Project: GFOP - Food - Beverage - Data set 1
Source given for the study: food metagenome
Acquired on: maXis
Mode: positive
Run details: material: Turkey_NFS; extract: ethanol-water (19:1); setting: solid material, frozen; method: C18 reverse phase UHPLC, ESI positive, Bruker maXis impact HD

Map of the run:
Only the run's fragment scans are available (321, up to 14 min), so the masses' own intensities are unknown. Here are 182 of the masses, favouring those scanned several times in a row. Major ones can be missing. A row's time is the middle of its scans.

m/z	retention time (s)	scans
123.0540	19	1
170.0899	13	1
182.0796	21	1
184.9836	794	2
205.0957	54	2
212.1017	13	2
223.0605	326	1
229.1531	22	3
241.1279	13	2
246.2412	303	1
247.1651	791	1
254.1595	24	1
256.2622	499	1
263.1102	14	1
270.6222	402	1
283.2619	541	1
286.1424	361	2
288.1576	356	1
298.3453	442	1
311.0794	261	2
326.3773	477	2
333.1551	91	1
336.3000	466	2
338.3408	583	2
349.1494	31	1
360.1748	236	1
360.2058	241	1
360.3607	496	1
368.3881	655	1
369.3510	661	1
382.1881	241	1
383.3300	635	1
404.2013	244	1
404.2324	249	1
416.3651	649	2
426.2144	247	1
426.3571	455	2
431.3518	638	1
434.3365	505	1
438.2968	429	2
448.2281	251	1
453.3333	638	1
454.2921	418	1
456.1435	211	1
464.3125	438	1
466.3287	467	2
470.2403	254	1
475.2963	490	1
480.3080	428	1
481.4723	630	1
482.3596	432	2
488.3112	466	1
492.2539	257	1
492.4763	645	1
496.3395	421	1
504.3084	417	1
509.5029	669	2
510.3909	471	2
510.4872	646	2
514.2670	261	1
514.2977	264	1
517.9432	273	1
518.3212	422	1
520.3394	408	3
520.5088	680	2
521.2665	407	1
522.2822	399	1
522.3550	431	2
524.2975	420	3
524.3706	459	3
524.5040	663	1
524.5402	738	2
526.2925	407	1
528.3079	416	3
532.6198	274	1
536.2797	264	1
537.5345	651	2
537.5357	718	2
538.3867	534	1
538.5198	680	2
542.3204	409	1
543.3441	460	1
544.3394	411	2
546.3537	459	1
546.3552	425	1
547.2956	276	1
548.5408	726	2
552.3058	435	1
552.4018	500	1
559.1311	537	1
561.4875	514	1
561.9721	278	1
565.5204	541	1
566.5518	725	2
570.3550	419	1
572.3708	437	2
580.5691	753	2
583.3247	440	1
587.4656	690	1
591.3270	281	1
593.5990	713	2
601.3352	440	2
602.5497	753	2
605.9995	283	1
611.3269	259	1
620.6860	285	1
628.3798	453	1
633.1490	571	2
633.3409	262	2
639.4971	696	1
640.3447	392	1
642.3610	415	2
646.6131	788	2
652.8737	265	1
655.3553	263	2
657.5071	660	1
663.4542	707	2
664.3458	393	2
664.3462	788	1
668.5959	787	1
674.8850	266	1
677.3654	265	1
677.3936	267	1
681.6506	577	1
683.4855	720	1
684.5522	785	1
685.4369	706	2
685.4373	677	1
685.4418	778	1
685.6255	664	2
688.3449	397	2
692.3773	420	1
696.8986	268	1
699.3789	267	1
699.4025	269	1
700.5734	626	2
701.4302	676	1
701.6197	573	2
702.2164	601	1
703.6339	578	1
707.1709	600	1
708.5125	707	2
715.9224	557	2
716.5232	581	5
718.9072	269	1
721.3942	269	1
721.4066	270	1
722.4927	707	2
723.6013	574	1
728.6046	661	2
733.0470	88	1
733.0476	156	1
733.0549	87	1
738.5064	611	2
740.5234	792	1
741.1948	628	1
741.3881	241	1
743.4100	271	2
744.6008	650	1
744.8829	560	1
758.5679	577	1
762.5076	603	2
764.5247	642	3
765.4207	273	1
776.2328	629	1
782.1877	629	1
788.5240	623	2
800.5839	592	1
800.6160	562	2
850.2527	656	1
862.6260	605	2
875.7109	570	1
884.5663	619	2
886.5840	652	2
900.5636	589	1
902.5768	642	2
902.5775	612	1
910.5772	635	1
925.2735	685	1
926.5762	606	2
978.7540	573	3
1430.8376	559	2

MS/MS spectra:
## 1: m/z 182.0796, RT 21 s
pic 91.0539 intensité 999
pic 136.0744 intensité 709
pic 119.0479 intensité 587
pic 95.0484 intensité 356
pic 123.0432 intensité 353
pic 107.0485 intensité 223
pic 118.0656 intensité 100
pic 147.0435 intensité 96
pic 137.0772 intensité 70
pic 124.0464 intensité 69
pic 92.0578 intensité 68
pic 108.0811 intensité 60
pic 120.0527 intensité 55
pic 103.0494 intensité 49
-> Likely Tyrosine, NC(Cc1ccc(O)cc1)C(=O)O (C9H11NO3, [M+H]+). Estimated probability 0.89. Likely class: Carboxylic acids and derivatives.
Candidates for C9H11NO3 [M+H]+, with the chance of each:
  Tyrosine, NC(Cc1ccc(O)cc1)C(=O)O (0.89)
  none of these (0.11)
Assigned peaks:
  147.0435: C9H7O2+
  136.0744: C8H10NO+ tyrosine immonium
  123.0432: C7H7O2+
  119.0479: C8H7O+
  107.0485: C7H7O+ hydroxybenzyl
  95.0484: C6H7O+ (*c1ccc(O)cc1)
  91.0539: C7H7+ benzyl/tropylium

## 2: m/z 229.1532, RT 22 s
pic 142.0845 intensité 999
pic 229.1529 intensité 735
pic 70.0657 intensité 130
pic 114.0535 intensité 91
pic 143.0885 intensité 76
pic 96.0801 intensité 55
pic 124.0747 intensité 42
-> [M]+ of C11H21N2O3; best candidate, uncertain: Tmap, CC(C(=O)N1CCCC1C(=O)[O-])[N+](C)(C)C. Estimated probability 0.69.
Candidates, with the chance of each:
  Tmap, CC(C(=O)N1CCCC1C(=O)[O-])[N+](C)(C)C as [M]+ (0.69)
  C[N+](C)(C)CCC(=O)N1CCCC1C(=O)O as [M]+ (in silico) (0.03)
  none of these (0.28)
Assigned peaks:
  229.1529: precursor
  142.0845: C7H12NO2+
  124.0747: C7H10NO+
  114.0535: C5H8NO2+
  96.0801: C6H10N+

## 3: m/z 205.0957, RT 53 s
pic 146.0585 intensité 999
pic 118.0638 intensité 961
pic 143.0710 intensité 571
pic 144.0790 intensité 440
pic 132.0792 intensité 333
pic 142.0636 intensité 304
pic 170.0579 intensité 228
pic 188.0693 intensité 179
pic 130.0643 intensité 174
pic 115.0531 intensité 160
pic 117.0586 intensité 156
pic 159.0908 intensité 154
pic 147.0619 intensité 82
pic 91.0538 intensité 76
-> [M+H]+ of Tryptophan (C11H12N2O2); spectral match. c12ccccc1[nH]cc2CC(N)C(=O)O.
Assigned peaks:
  188.0693: C11H10NO2+
  170.0579: C11H8NO+
  159.0908: C10H11N2+ tryptophan immonium
  146.0585: C9H8NO+
  144.0790: C10H10N+
  143.0710: C10H9N+•
  142.0636: C10H8N+
  132.0792: C9H10N+ (*Cc1c[nH]c2ccccc12)
  130.0643: C9H8N+ indolylmethyl (quinolinium)
  118.0638: C8H8N+ (*c1c[nH]c2ccccc12)
  115.0531: C9H7+
  91.0538: C7H7+

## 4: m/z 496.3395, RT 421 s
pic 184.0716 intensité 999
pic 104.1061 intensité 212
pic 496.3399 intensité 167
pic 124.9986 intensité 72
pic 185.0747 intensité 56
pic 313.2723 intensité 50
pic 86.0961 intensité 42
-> Fragments are those of a lysophosphatidylcholine. Mass fits LPC 16:0, C24H50NO7P, as [M+H]+.
Assigned peaks:
  496.3399: precursor
  313.2723: C19H37O3+
  184.0716: C5H15NO4P+
  124.9986: C2H6O4P+
  104.1061: C5H14NO+
  86.0961: C5H12N+

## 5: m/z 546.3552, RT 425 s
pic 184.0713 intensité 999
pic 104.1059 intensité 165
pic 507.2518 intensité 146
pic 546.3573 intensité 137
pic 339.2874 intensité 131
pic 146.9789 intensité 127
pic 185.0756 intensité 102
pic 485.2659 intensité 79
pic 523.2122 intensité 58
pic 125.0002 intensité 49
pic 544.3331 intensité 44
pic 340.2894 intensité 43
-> Probably LPC 20:3, C28H52NO7P, as [M+H]+. Estimated probability 0.71.
Assigned peaks:
  546.3573: precursor
  339.2874: C21H39O3+
  184.0713: C5H15NO4P+
  104.1059: C5H14NO+

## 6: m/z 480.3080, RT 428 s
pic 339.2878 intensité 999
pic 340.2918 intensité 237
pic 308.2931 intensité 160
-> Lipid: LPE 18:1 (C23H46NO7P, [M+H]+).
Assigned peaks:
  339.2878: C21H39O3+
  308.2931: C20H38NO+

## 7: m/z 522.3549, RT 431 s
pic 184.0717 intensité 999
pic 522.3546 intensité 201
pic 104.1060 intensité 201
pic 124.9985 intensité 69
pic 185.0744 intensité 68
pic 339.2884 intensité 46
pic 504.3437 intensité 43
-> Fragments are those of a lysophosphatidylcholine. Mass fits LPC 18:1, C26H52NO7P, as [M+H]+. The chain is known only by its carbons and double bonds.
Assigned peaks:
  522.3546: precursor
  504.3437: C26H51NO6P+
  339.2884: C21H39O3+
  184.0717: C5H15NO4P+
  124.9985: C2H6O4P+
  104.1060: C5H14NO+

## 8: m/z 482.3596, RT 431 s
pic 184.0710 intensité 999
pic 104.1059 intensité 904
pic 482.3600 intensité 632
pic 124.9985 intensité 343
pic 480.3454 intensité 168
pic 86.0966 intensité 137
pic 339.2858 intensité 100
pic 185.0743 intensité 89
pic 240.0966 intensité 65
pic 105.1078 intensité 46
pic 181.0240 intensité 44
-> LPC O-16:0, C24H52NO6P, [M+H]+ (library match). (ether lysophosphatidylcholine).
Assigned peaks:
  482.3600: precursor
  184.0710: C5H15NO4P+
  124.9985: C2H6O4P+
  104.1059: C5H14NO+
  86.0966: C5H12N+

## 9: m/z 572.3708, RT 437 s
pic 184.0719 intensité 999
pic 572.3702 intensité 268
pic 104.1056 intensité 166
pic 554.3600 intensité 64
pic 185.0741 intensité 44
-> LPC 22:4, C30H54NO7P, [M+H]+; lysophosphatidylcholine by its class-specific fragments.
Assigned peaks:
  572.3702: precursor
  184.0719: C5H15NO4P+
  104.1056: C5H14NO+

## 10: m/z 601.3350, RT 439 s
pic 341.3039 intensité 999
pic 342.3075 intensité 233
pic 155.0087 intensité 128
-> Probably LPI 18:0, C27H53O12P, as [M+H]+. Estimated probability 0.78.
Assigned peaks:
  341.3039: C21H41O3+
  155.0087: C3H8O5P+

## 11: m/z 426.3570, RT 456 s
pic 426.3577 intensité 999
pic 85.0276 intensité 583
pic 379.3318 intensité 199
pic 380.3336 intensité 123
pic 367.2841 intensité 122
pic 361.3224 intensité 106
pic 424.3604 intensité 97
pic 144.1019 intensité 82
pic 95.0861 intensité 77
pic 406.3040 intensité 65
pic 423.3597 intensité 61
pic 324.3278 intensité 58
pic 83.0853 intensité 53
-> Lipid: CAR 18:1 (C25H47NO4, [M+H]+).
Assigned peaks:
  426.3577: precursor
  85.0276: C4H5O2+
  83.0853: C6H11+

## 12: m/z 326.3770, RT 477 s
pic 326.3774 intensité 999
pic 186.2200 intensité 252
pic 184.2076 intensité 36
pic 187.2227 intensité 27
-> Didecyl-dimethylammonium, CCCCCCCCCC[N+](C)(C)CCCCCCCCCC or a close isomer (C22H48N, [M]+). Estimated probability 0.96.
Assigned peaks:
  326.3774: precursor
  186.2200: C12H28N+

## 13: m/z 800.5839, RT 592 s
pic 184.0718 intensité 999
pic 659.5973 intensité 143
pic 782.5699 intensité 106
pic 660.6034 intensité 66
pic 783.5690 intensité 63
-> Probably PC 36:3;O, C44H82NO9P, as [M+H]+. Estimated probability 0.84.
Assigned peaks:
  184.0718: C5H15NO4P+

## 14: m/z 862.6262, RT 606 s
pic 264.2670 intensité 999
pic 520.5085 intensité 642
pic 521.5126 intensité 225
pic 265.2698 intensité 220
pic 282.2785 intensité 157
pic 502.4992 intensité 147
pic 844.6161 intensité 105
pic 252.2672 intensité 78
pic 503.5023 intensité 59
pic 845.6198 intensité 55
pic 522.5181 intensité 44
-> Lipid Hex2Cer 18:1;O2/16:0 (C46H87NO13, [M+H]+), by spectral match. Belongs to dihexosylceramide.
Assigned peaks:
  282.2785: C18H36NO+
  264.2670: C18H34N+
  252.2672: C17H34N+

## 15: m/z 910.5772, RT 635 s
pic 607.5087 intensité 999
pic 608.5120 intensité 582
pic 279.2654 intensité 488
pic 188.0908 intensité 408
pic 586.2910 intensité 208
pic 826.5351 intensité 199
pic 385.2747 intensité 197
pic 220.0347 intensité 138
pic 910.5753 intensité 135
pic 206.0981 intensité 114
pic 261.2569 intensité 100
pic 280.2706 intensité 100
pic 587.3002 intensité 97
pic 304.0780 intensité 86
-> [M+H]+ of C49H84NO12P; a weak lead is CCC=CCC=CCC=CCC=CCC=CCC=CCCC(=O)OC(COC=CCCCCCCCCCCCCCC)COP(=O)(O)OCCNCC1(O)OCC(O)C(O)C1O or something close to it. Estimated probability 0.58.
Assigned peaks:
  910.5753: precursor
  608.5120: C37H71NO3P+
  607.5087: C34H71O8+
  586.2910: C25H49NO12P+
  385.2747: C28H35N+•
  279.2654: C19H35O+
  261.2569: C19H33+
  220.0347: C7H11NO5P+
  188.0908: C8H14NO4+

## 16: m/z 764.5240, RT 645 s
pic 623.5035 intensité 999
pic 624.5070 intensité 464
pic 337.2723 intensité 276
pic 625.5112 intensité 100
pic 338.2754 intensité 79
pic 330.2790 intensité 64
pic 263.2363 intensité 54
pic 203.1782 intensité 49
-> Level 3: PE 38:6 | C43H74NO8P | [M+H]+.
Assigned peaks:
  337.2723: C21H37O3+
  263.2363: C18H31O+
  203.1782: C15H23+

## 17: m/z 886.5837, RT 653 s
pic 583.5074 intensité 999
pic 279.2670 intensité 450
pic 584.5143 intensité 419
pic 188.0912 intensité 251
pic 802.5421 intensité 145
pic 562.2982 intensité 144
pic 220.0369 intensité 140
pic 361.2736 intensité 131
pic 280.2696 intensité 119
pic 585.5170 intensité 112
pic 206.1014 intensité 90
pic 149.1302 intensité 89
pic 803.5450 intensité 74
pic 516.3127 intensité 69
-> [M+H]+ of C47H84NO12P; a weak lead is CCCCCC=CCC=CCC=CCC=CCCCC(=O)OC(COC=CCCCCCCCCCCCCCC)COP(=O)(O)OCCNCC1(O)OCC(O)C(O)C1O or something close to it. Estimated probability 0.67. Likely class: Glycerophospholipids.
Assigned peaks:
  584.5143: C35H71NO3P+
  516.3127: C26H46NO9+
  361.2736: C26H35N+•
  279.2670: C19H35O+
  206.1014: C8H16NO5+
  188.0912: C8H14NO4+

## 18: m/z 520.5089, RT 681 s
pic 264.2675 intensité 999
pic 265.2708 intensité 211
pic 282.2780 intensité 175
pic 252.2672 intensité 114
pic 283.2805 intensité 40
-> ceramide; Cer 18:1;O2/16:0; C34H67NO3; [M+H-H2O]+.
Assigned peaks:
  282.2780: C18H36NO+
  264.2675: C18H34N+
  252.2672: C17H34N+

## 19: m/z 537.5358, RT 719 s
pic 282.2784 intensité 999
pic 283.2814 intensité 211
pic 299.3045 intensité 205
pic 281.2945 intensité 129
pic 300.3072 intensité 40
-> [M+H]+ of C34H68N2O2; a weak lead is N-[2-(hexadecanoylamino)ethyl]hexadecanamide, CCCCCCCCCCCCCCCC(=O)NCCNC(=O)CCCCCCCCCCCCCCC or something close to it. Estimated probability 0.68. Likely class: Fatty Acyls.
Assigned peaks:
  299.3045: C18H39N2O+
  282.2784: C18H36NO+
  281.2945: C18H37N2+

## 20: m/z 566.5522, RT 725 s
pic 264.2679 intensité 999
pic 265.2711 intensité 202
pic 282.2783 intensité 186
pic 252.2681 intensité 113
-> Lipid: Cer 18:1;O2/18:0 (C36H71NO3, [M+H]+).
Assigned peaks:
  282.2783: C18H36NO+
  264.2679: C18H34N+

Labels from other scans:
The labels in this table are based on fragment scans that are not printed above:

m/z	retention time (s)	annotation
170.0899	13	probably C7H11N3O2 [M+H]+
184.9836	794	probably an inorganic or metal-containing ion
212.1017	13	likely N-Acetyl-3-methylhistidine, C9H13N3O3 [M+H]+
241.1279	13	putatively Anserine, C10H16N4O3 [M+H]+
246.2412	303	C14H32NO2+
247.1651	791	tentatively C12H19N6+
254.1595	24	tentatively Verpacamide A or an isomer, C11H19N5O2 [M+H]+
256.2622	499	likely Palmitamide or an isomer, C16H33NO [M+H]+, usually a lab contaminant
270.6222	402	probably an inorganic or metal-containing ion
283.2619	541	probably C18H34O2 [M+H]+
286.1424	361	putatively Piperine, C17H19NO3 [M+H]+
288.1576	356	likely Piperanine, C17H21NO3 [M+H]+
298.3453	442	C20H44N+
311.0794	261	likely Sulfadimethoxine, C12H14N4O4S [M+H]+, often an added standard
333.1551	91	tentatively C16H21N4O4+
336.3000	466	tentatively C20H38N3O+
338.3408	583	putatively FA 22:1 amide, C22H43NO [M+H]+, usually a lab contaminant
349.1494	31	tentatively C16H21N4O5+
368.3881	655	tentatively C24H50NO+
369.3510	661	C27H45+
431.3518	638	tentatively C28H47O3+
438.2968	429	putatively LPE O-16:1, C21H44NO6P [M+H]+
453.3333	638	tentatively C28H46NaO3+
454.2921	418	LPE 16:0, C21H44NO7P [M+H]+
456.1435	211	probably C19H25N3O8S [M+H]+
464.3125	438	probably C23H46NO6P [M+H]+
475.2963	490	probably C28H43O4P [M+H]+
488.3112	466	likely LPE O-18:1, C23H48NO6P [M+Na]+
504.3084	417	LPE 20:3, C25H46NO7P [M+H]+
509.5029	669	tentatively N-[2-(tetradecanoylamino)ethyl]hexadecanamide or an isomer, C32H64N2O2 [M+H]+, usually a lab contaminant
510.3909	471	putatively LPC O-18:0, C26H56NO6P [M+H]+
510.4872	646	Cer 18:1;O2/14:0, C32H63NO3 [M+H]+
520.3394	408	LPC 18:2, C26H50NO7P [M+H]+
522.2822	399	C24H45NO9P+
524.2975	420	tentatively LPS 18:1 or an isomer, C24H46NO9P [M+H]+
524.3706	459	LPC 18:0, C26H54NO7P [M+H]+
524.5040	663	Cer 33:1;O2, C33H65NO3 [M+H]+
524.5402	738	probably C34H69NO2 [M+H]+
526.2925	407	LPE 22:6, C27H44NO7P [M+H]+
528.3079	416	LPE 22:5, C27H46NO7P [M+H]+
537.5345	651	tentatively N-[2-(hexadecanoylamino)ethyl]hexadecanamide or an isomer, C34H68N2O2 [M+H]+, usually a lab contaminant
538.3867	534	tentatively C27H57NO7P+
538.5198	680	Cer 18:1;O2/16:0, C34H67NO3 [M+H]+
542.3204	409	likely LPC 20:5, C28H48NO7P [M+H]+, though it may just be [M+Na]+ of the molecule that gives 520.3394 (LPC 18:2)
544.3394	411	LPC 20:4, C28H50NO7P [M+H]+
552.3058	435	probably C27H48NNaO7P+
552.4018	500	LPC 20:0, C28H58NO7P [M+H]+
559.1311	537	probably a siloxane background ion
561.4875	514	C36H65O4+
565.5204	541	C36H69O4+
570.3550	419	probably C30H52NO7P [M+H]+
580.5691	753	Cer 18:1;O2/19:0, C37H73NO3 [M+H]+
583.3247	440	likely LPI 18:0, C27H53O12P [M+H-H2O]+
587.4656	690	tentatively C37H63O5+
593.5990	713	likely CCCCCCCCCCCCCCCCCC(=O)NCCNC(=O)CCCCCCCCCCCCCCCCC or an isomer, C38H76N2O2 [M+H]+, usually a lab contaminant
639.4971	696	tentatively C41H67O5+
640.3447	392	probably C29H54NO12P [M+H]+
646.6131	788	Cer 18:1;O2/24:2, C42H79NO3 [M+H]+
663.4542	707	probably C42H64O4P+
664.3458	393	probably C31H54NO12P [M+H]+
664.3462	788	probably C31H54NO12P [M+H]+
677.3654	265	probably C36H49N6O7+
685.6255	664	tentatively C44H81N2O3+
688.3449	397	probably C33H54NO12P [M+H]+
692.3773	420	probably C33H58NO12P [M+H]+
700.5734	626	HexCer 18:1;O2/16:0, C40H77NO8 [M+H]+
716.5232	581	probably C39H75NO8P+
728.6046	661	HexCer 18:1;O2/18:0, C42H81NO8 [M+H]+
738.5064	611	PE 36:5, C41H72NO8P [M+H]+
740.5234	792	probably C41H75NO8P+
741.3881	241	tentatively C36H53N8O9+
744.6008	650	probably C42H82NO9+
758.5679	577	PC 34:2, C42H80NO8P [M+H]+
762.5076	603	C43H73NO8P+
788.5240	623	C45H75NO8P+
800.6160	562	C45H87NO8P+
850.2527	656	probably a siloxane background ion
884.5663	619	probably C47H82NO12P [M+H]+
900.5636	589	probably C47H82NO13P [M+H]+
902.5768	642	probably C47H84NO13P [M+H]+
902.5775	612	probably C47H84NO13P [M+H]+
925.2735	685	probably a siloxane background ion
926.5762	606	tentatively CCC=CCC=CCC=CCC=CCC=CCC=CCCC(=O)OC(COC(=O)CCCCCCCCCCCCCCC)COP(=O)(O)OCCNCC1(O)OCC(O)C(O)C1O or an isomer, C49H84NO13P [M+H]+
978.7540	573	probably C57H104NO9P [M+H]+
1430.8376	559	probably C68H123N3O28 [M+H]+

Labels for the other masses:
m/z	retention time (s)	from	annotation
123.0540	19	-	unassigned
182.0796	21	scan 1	likely Tyrosine, C9H11NO3 [M+H]+
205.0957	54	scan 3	putatively Tryptophan, C11H12N2O2 [M+H]+
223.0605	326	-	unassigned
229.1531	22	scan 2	tentatively Tmap, C11H21N2O3 [M]+
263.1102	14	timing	probably [M+Na]+ of the molecule that gives 241.1279 (putatively Anserine)
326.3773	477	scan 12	Didecyl-dimethylammonium or an isomer, C22H48N [M]+, usually a lab contaminant
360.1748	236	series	probably an ethoxylated polymer, in a series 44.026 Da apart in neutral mass
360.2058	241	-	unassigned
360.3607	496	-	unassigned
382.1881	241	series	probably an ethoxylated polymer, in a series 44.026 Da apart in neutral mass
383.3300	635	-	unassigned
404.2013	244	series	probably an ethoxylated polymer, in a series 44.026 Da apart in neutral mass
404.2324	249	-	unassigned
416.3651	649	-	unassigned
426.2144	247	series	probably an ethoxylated polymer, in a series 44.026 Da apart in neutral mass
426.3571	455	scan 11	CAR 18:1, C25H47NO4 [M+H]+
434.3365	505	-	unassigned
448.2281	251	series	probably an ethoxylated polymer, in a series 44.026 Da apart in neutral mass
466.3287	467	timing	probably [M+H]+ of the molecule that gives 488.3112 (likely LPE O-18:1)
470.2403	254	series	probably an ethoxylated polymer, in a series 44.026 Da apart in neutral mass
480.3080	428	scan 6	LPE 18:1, C23H46NO7P [M+H]+
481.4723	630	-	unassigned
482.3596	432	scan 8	putatively LPC O-16:0, C24H52NO6P [M+H]+
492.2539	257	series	probably an ethoxylated polymer, in a series 44.026 Da apart in neutral mass
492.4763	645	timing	probably [M+H-H2O]+ of the molecule that gives 510.4872 (Cer 18:1;O2/14:0)
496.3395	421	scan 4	LPC 16:0, C24H50NO7P [M+H]+
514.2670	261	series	probably an ethoxylated polymer, in a series 44.026 Da apart in neutral mass
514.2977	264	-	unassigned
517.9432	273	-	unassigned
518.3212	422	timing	probably [M+Na]+ of the molecule that gives 496.3395 (LPC 16:0)
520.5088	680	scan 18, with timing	probably [M+H-H2O]+ of the molecule that gives 538.5198 (Cer 18:1;O2/16:0)
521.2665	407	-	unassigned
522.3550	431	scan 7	LPC 18:1, C26H52NO7P [M+H]+
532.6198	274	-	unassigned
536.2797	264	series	probably an ethoxylated polymer, in a series 44.026 Da apart in neutral mass
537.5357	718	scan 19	tentatively N-[2-(hexadecanoylamino)ethyl]hexadecanamide or an isomer, C34H68N2O2 [M+H]+, usually a lab contaminant
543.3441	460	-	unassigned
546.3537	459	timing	probably [M+Na]+ of the molecule that gives 524.3706 (LPC 18:0)
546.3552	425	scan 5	likely LPC 20:3, C28H52NO7P [M+H]+
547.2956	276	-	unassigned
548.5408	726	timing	probably [M+H-H2O]+ of the molecule that gives 566.5518 (Cer 18:1;O2/18:0)
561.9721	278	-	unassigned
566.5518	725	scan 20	Cer 18:1;O2/18:0, C36H71NO3 [M+H]+
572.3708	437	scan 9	LPC 22:4, C30H54NO7P [M+H]+
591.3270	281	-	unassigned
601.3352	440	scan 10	likely LPI 18:0, C27H53O12P [M+H]+
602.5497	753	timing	probably [M+Na]+ of the molecule that gives 580.5691 (Cer 18:1;O2/19:0)
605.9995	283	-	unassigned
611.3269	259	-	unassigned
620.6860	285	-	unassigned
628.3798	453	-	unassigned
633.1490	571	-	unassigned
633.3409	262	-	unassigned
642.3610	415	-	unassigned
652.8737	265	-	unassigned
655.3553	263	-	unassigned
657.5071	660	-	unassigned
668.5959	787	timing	probably [M+Na]+ of the molecule that gives 646.6131 (Cer 18:1;O2/24:2)
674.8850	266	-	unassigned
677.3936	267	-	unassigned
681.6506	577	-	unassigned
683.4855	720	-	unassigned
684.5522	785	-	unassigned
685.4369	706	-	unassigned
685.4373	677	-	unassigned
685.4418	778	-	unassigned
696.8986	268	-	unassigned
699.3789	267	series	probably an ethoxylated polymer, in a series 44.026 Da apart in neutral mass
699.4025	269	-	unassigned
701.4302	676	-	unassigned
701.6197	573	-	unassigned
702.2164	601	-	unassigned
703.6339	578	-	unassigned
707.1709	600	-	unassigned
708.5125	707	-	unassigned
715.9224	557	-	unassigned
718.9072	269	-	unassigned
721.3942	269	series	probably an ethoxylated polymer, in a series 44.026 Da apart in neutral mass
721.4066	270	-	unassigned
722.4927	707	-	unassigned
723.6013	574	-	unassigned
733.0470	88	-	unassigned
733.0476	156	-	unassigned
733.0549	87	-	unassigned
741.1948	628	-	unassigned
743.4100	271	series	probably an ethoxylated polymer, in a series 44.026 Da apart in neutral mass
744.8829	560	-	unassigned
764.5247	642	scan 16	PE 38:6, C43H74NO8P [M+H]+
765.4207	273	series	probably an ethoxylated polymer, in a series 44.026 Da apart in neutral mass
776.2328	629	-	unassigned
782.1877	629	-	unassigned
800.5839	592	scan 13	likely PC 36:3;O, C44H82NO9P [M+H]+
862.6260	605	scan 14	putatively Hex2Cer 18:1;O2/16:0, C46H87NO13 [M+H]+
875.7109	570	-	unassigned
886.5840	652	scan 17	tentatively CCCCCC=CCC=CCC=CCC=CCCCC(=O)OC(COC=CCCCCCCCCCCCCCC)COP(=O)(O)OCCNCC1(O)OCC(O)C(O)C1O or an isomer, C47H84NO12P [M+H]+
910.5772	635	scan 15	tentatively CCC=CCC=CCC=CCC=CCC=CCC=CCCC(=O)OC(COC=CCCCCCCCCCCCCCC)COP(=O)(O)OCCNCC1(O)OCC(O)C(O)C1O or an isomer, C49H84NO12P [M+H]+

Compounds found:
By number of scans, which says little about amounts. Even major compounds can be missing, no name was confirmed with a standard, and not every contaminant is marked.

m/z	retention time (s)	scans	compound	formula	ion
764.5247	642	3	PE 38:6	C43H74NO8P	[M+H]+
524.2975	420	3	tentatively LPS 18:1 or an isomer	C24H46NO9P	[M+H]+
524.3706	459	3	LPC 18:0	C26H54NO7P	[M+H]+
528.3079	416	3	LPE 22:5	C27H46NO7P	[M+H]+
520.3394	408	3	LPC 18:2	C26H50NO7P	[M+H]+
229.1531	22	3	tentatively Tmap	C11H21N2O3	[M]+
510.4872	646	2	Cer 18:1;O2/14:0	C32H63NO3	[M+H]+
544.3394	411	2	LPC 20:4	C28H50NO7P	[M+H]+
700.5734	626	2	HexCer 18:1;O2/16:0	C40H77NO8	[M+H]+
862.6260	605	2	putatively Hex2Cer 18:1;O2/16:0	C46H87NO13	[M+H]+
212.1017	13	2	likely N-Acetyl-3-methylhistidine	C9H13N3O3	[M+H]+
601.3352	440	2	likely LPI 18:0	C27H53O12P	[M+H]+
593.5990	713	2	likely CCCCCCCCCCCCCCCCCC(=O)NCCNC(=O)CCCCCCCCCCCCCCCCC or an isomer, usually a lab contaminant	C38H76N2O2	[M+H]+
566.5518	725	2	Cer 18:1;O2/18:0	C36H71NO3	[M+H]+
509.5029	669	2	tentatively N-[2-(tetradecanoylamino)ethyl]hexadecanamide or an isomer, usually a lab contaminant	C32H64N2O2	[M+H]+
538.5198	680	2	Cer 18:1;O2/16:0	C34H67NO3	[M+H]+
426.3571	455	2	CAR 18:1	C25H47NO4	[M+H]+
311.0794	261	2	likely Sulfadimethoxine, often an added standard	C12H14N4O4S	[M+H]+
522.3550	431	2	LPC 18:1	C26H52NO7P	[M+H]+
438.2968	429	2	putatively LPE O-16:1	C21H44NO6P	[M+H]+
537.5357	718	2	tentatively N-[2-(hexadecanoylamino)ethyl]hexadecanamide or an isomer, usually a lab contaminant	C34H68N2O2	[M+H]+
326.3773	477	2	Didecyl-dimethylammonium or an isomer, usually a lab contaminant	C22H48N	[M]+
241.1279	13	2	putatively Anserine	C10H16N4O3	[M+H]+
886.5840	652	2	tentatively CCCCCC=CCC=CCC=CCC=CCCCC(=O)OC(COC=CCCCCCCCCCCCCCC)COP(=O)(O)OCCNCC1(O)OCC(O)C(O)C1O or an isomer	C47H84NO12P	[M+H]+
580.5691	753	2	Cer 18:1;O2/19:0	C37H73NO3	[M+H]+
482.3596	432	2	putatively LPC O-16:0	C24H52NO6P	[M+H]+
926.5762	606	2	tentatively CCC=CCC=CCC=CCC=CCC=CCC=CCCC(=O)OC(COC(=O)CCCCCCCCCCCCCCC)COP(=O)(O)OCCNCC1(O)OCC(O)C(O)C1O or an isomer	C49H84NO13P	[M+H]+
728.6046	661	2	HexCer 18:1;O2/18:0	C42H81NO8	[M+H]+
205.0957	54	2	putatively Tryptophan	C11H12N2O2	[M+H]+
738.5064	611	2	PE 36:5	C41H72NO8P	[M+H]+
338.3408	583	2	putatively FA 22:1 amide, usually a lab contaminant	C22H43NO	[M+H]+
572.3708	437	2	LPC 22:4	C30H54NO7P	[M+H]+
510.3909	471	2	putatively LPC O-18:0	C26H56NO6P	[M+H]+
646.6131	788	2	Cer 18:1;O2/24:2	C42H79NO3	[M+H]+
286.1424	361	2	putatively Piperine	C17H19NO3	[M+H]+
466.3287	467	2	likely LPE O-18:1	C23H48NO6P	probably [M+H]+
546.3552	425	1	likely LPC 20:3	C28H52NO7P	[M+H]+
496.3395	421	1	LPC 16:0	C24H50NO7P	[M+H]+
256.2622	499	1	likely Palmitamide or an isomer, usually a lab contaminant	C16H33NO	[M+H]+
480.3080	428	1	LPE 18:1	C23H46NO7P	[M+H]+
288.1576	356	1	likely Piperanine	C17H21NO3	[M+H]+
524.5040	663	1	Cer 33:1;O2	C33H65NO3	[M+H]+
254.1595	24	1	tentatively Verpacamide A or an isomer	C11H19N5O2	[M+H]+
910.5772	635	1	tentatively CCC=CCC=CCC=CCC=CCC=CCC=CCCC(=O)OC(COC=CCCCCCCCCCCCCCC)COP(=O)(O)OCCNCC1(O)OCC(O)C(O)C1O or an isomer	C49H84NO12P	[M+H]+
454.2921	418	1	LPE 16:0	C21H44NO7P	[M+H]+
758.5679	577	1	PC 34:2	C42H80NO8P	[M+H]+
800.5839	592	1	likely PC 36:3;O	C44H82NO9P	[M+H]+
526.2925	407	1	LPE 22:6	C27H44NO7P	[M+H]+
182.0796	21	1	likely Tyrosine	C9H11NO3	[M+H]+
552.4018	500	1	LPC 20:0	C28H58NO7P	[M+H]+
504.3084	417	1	LPE 20:3	C25H46NO7P	[M+H]+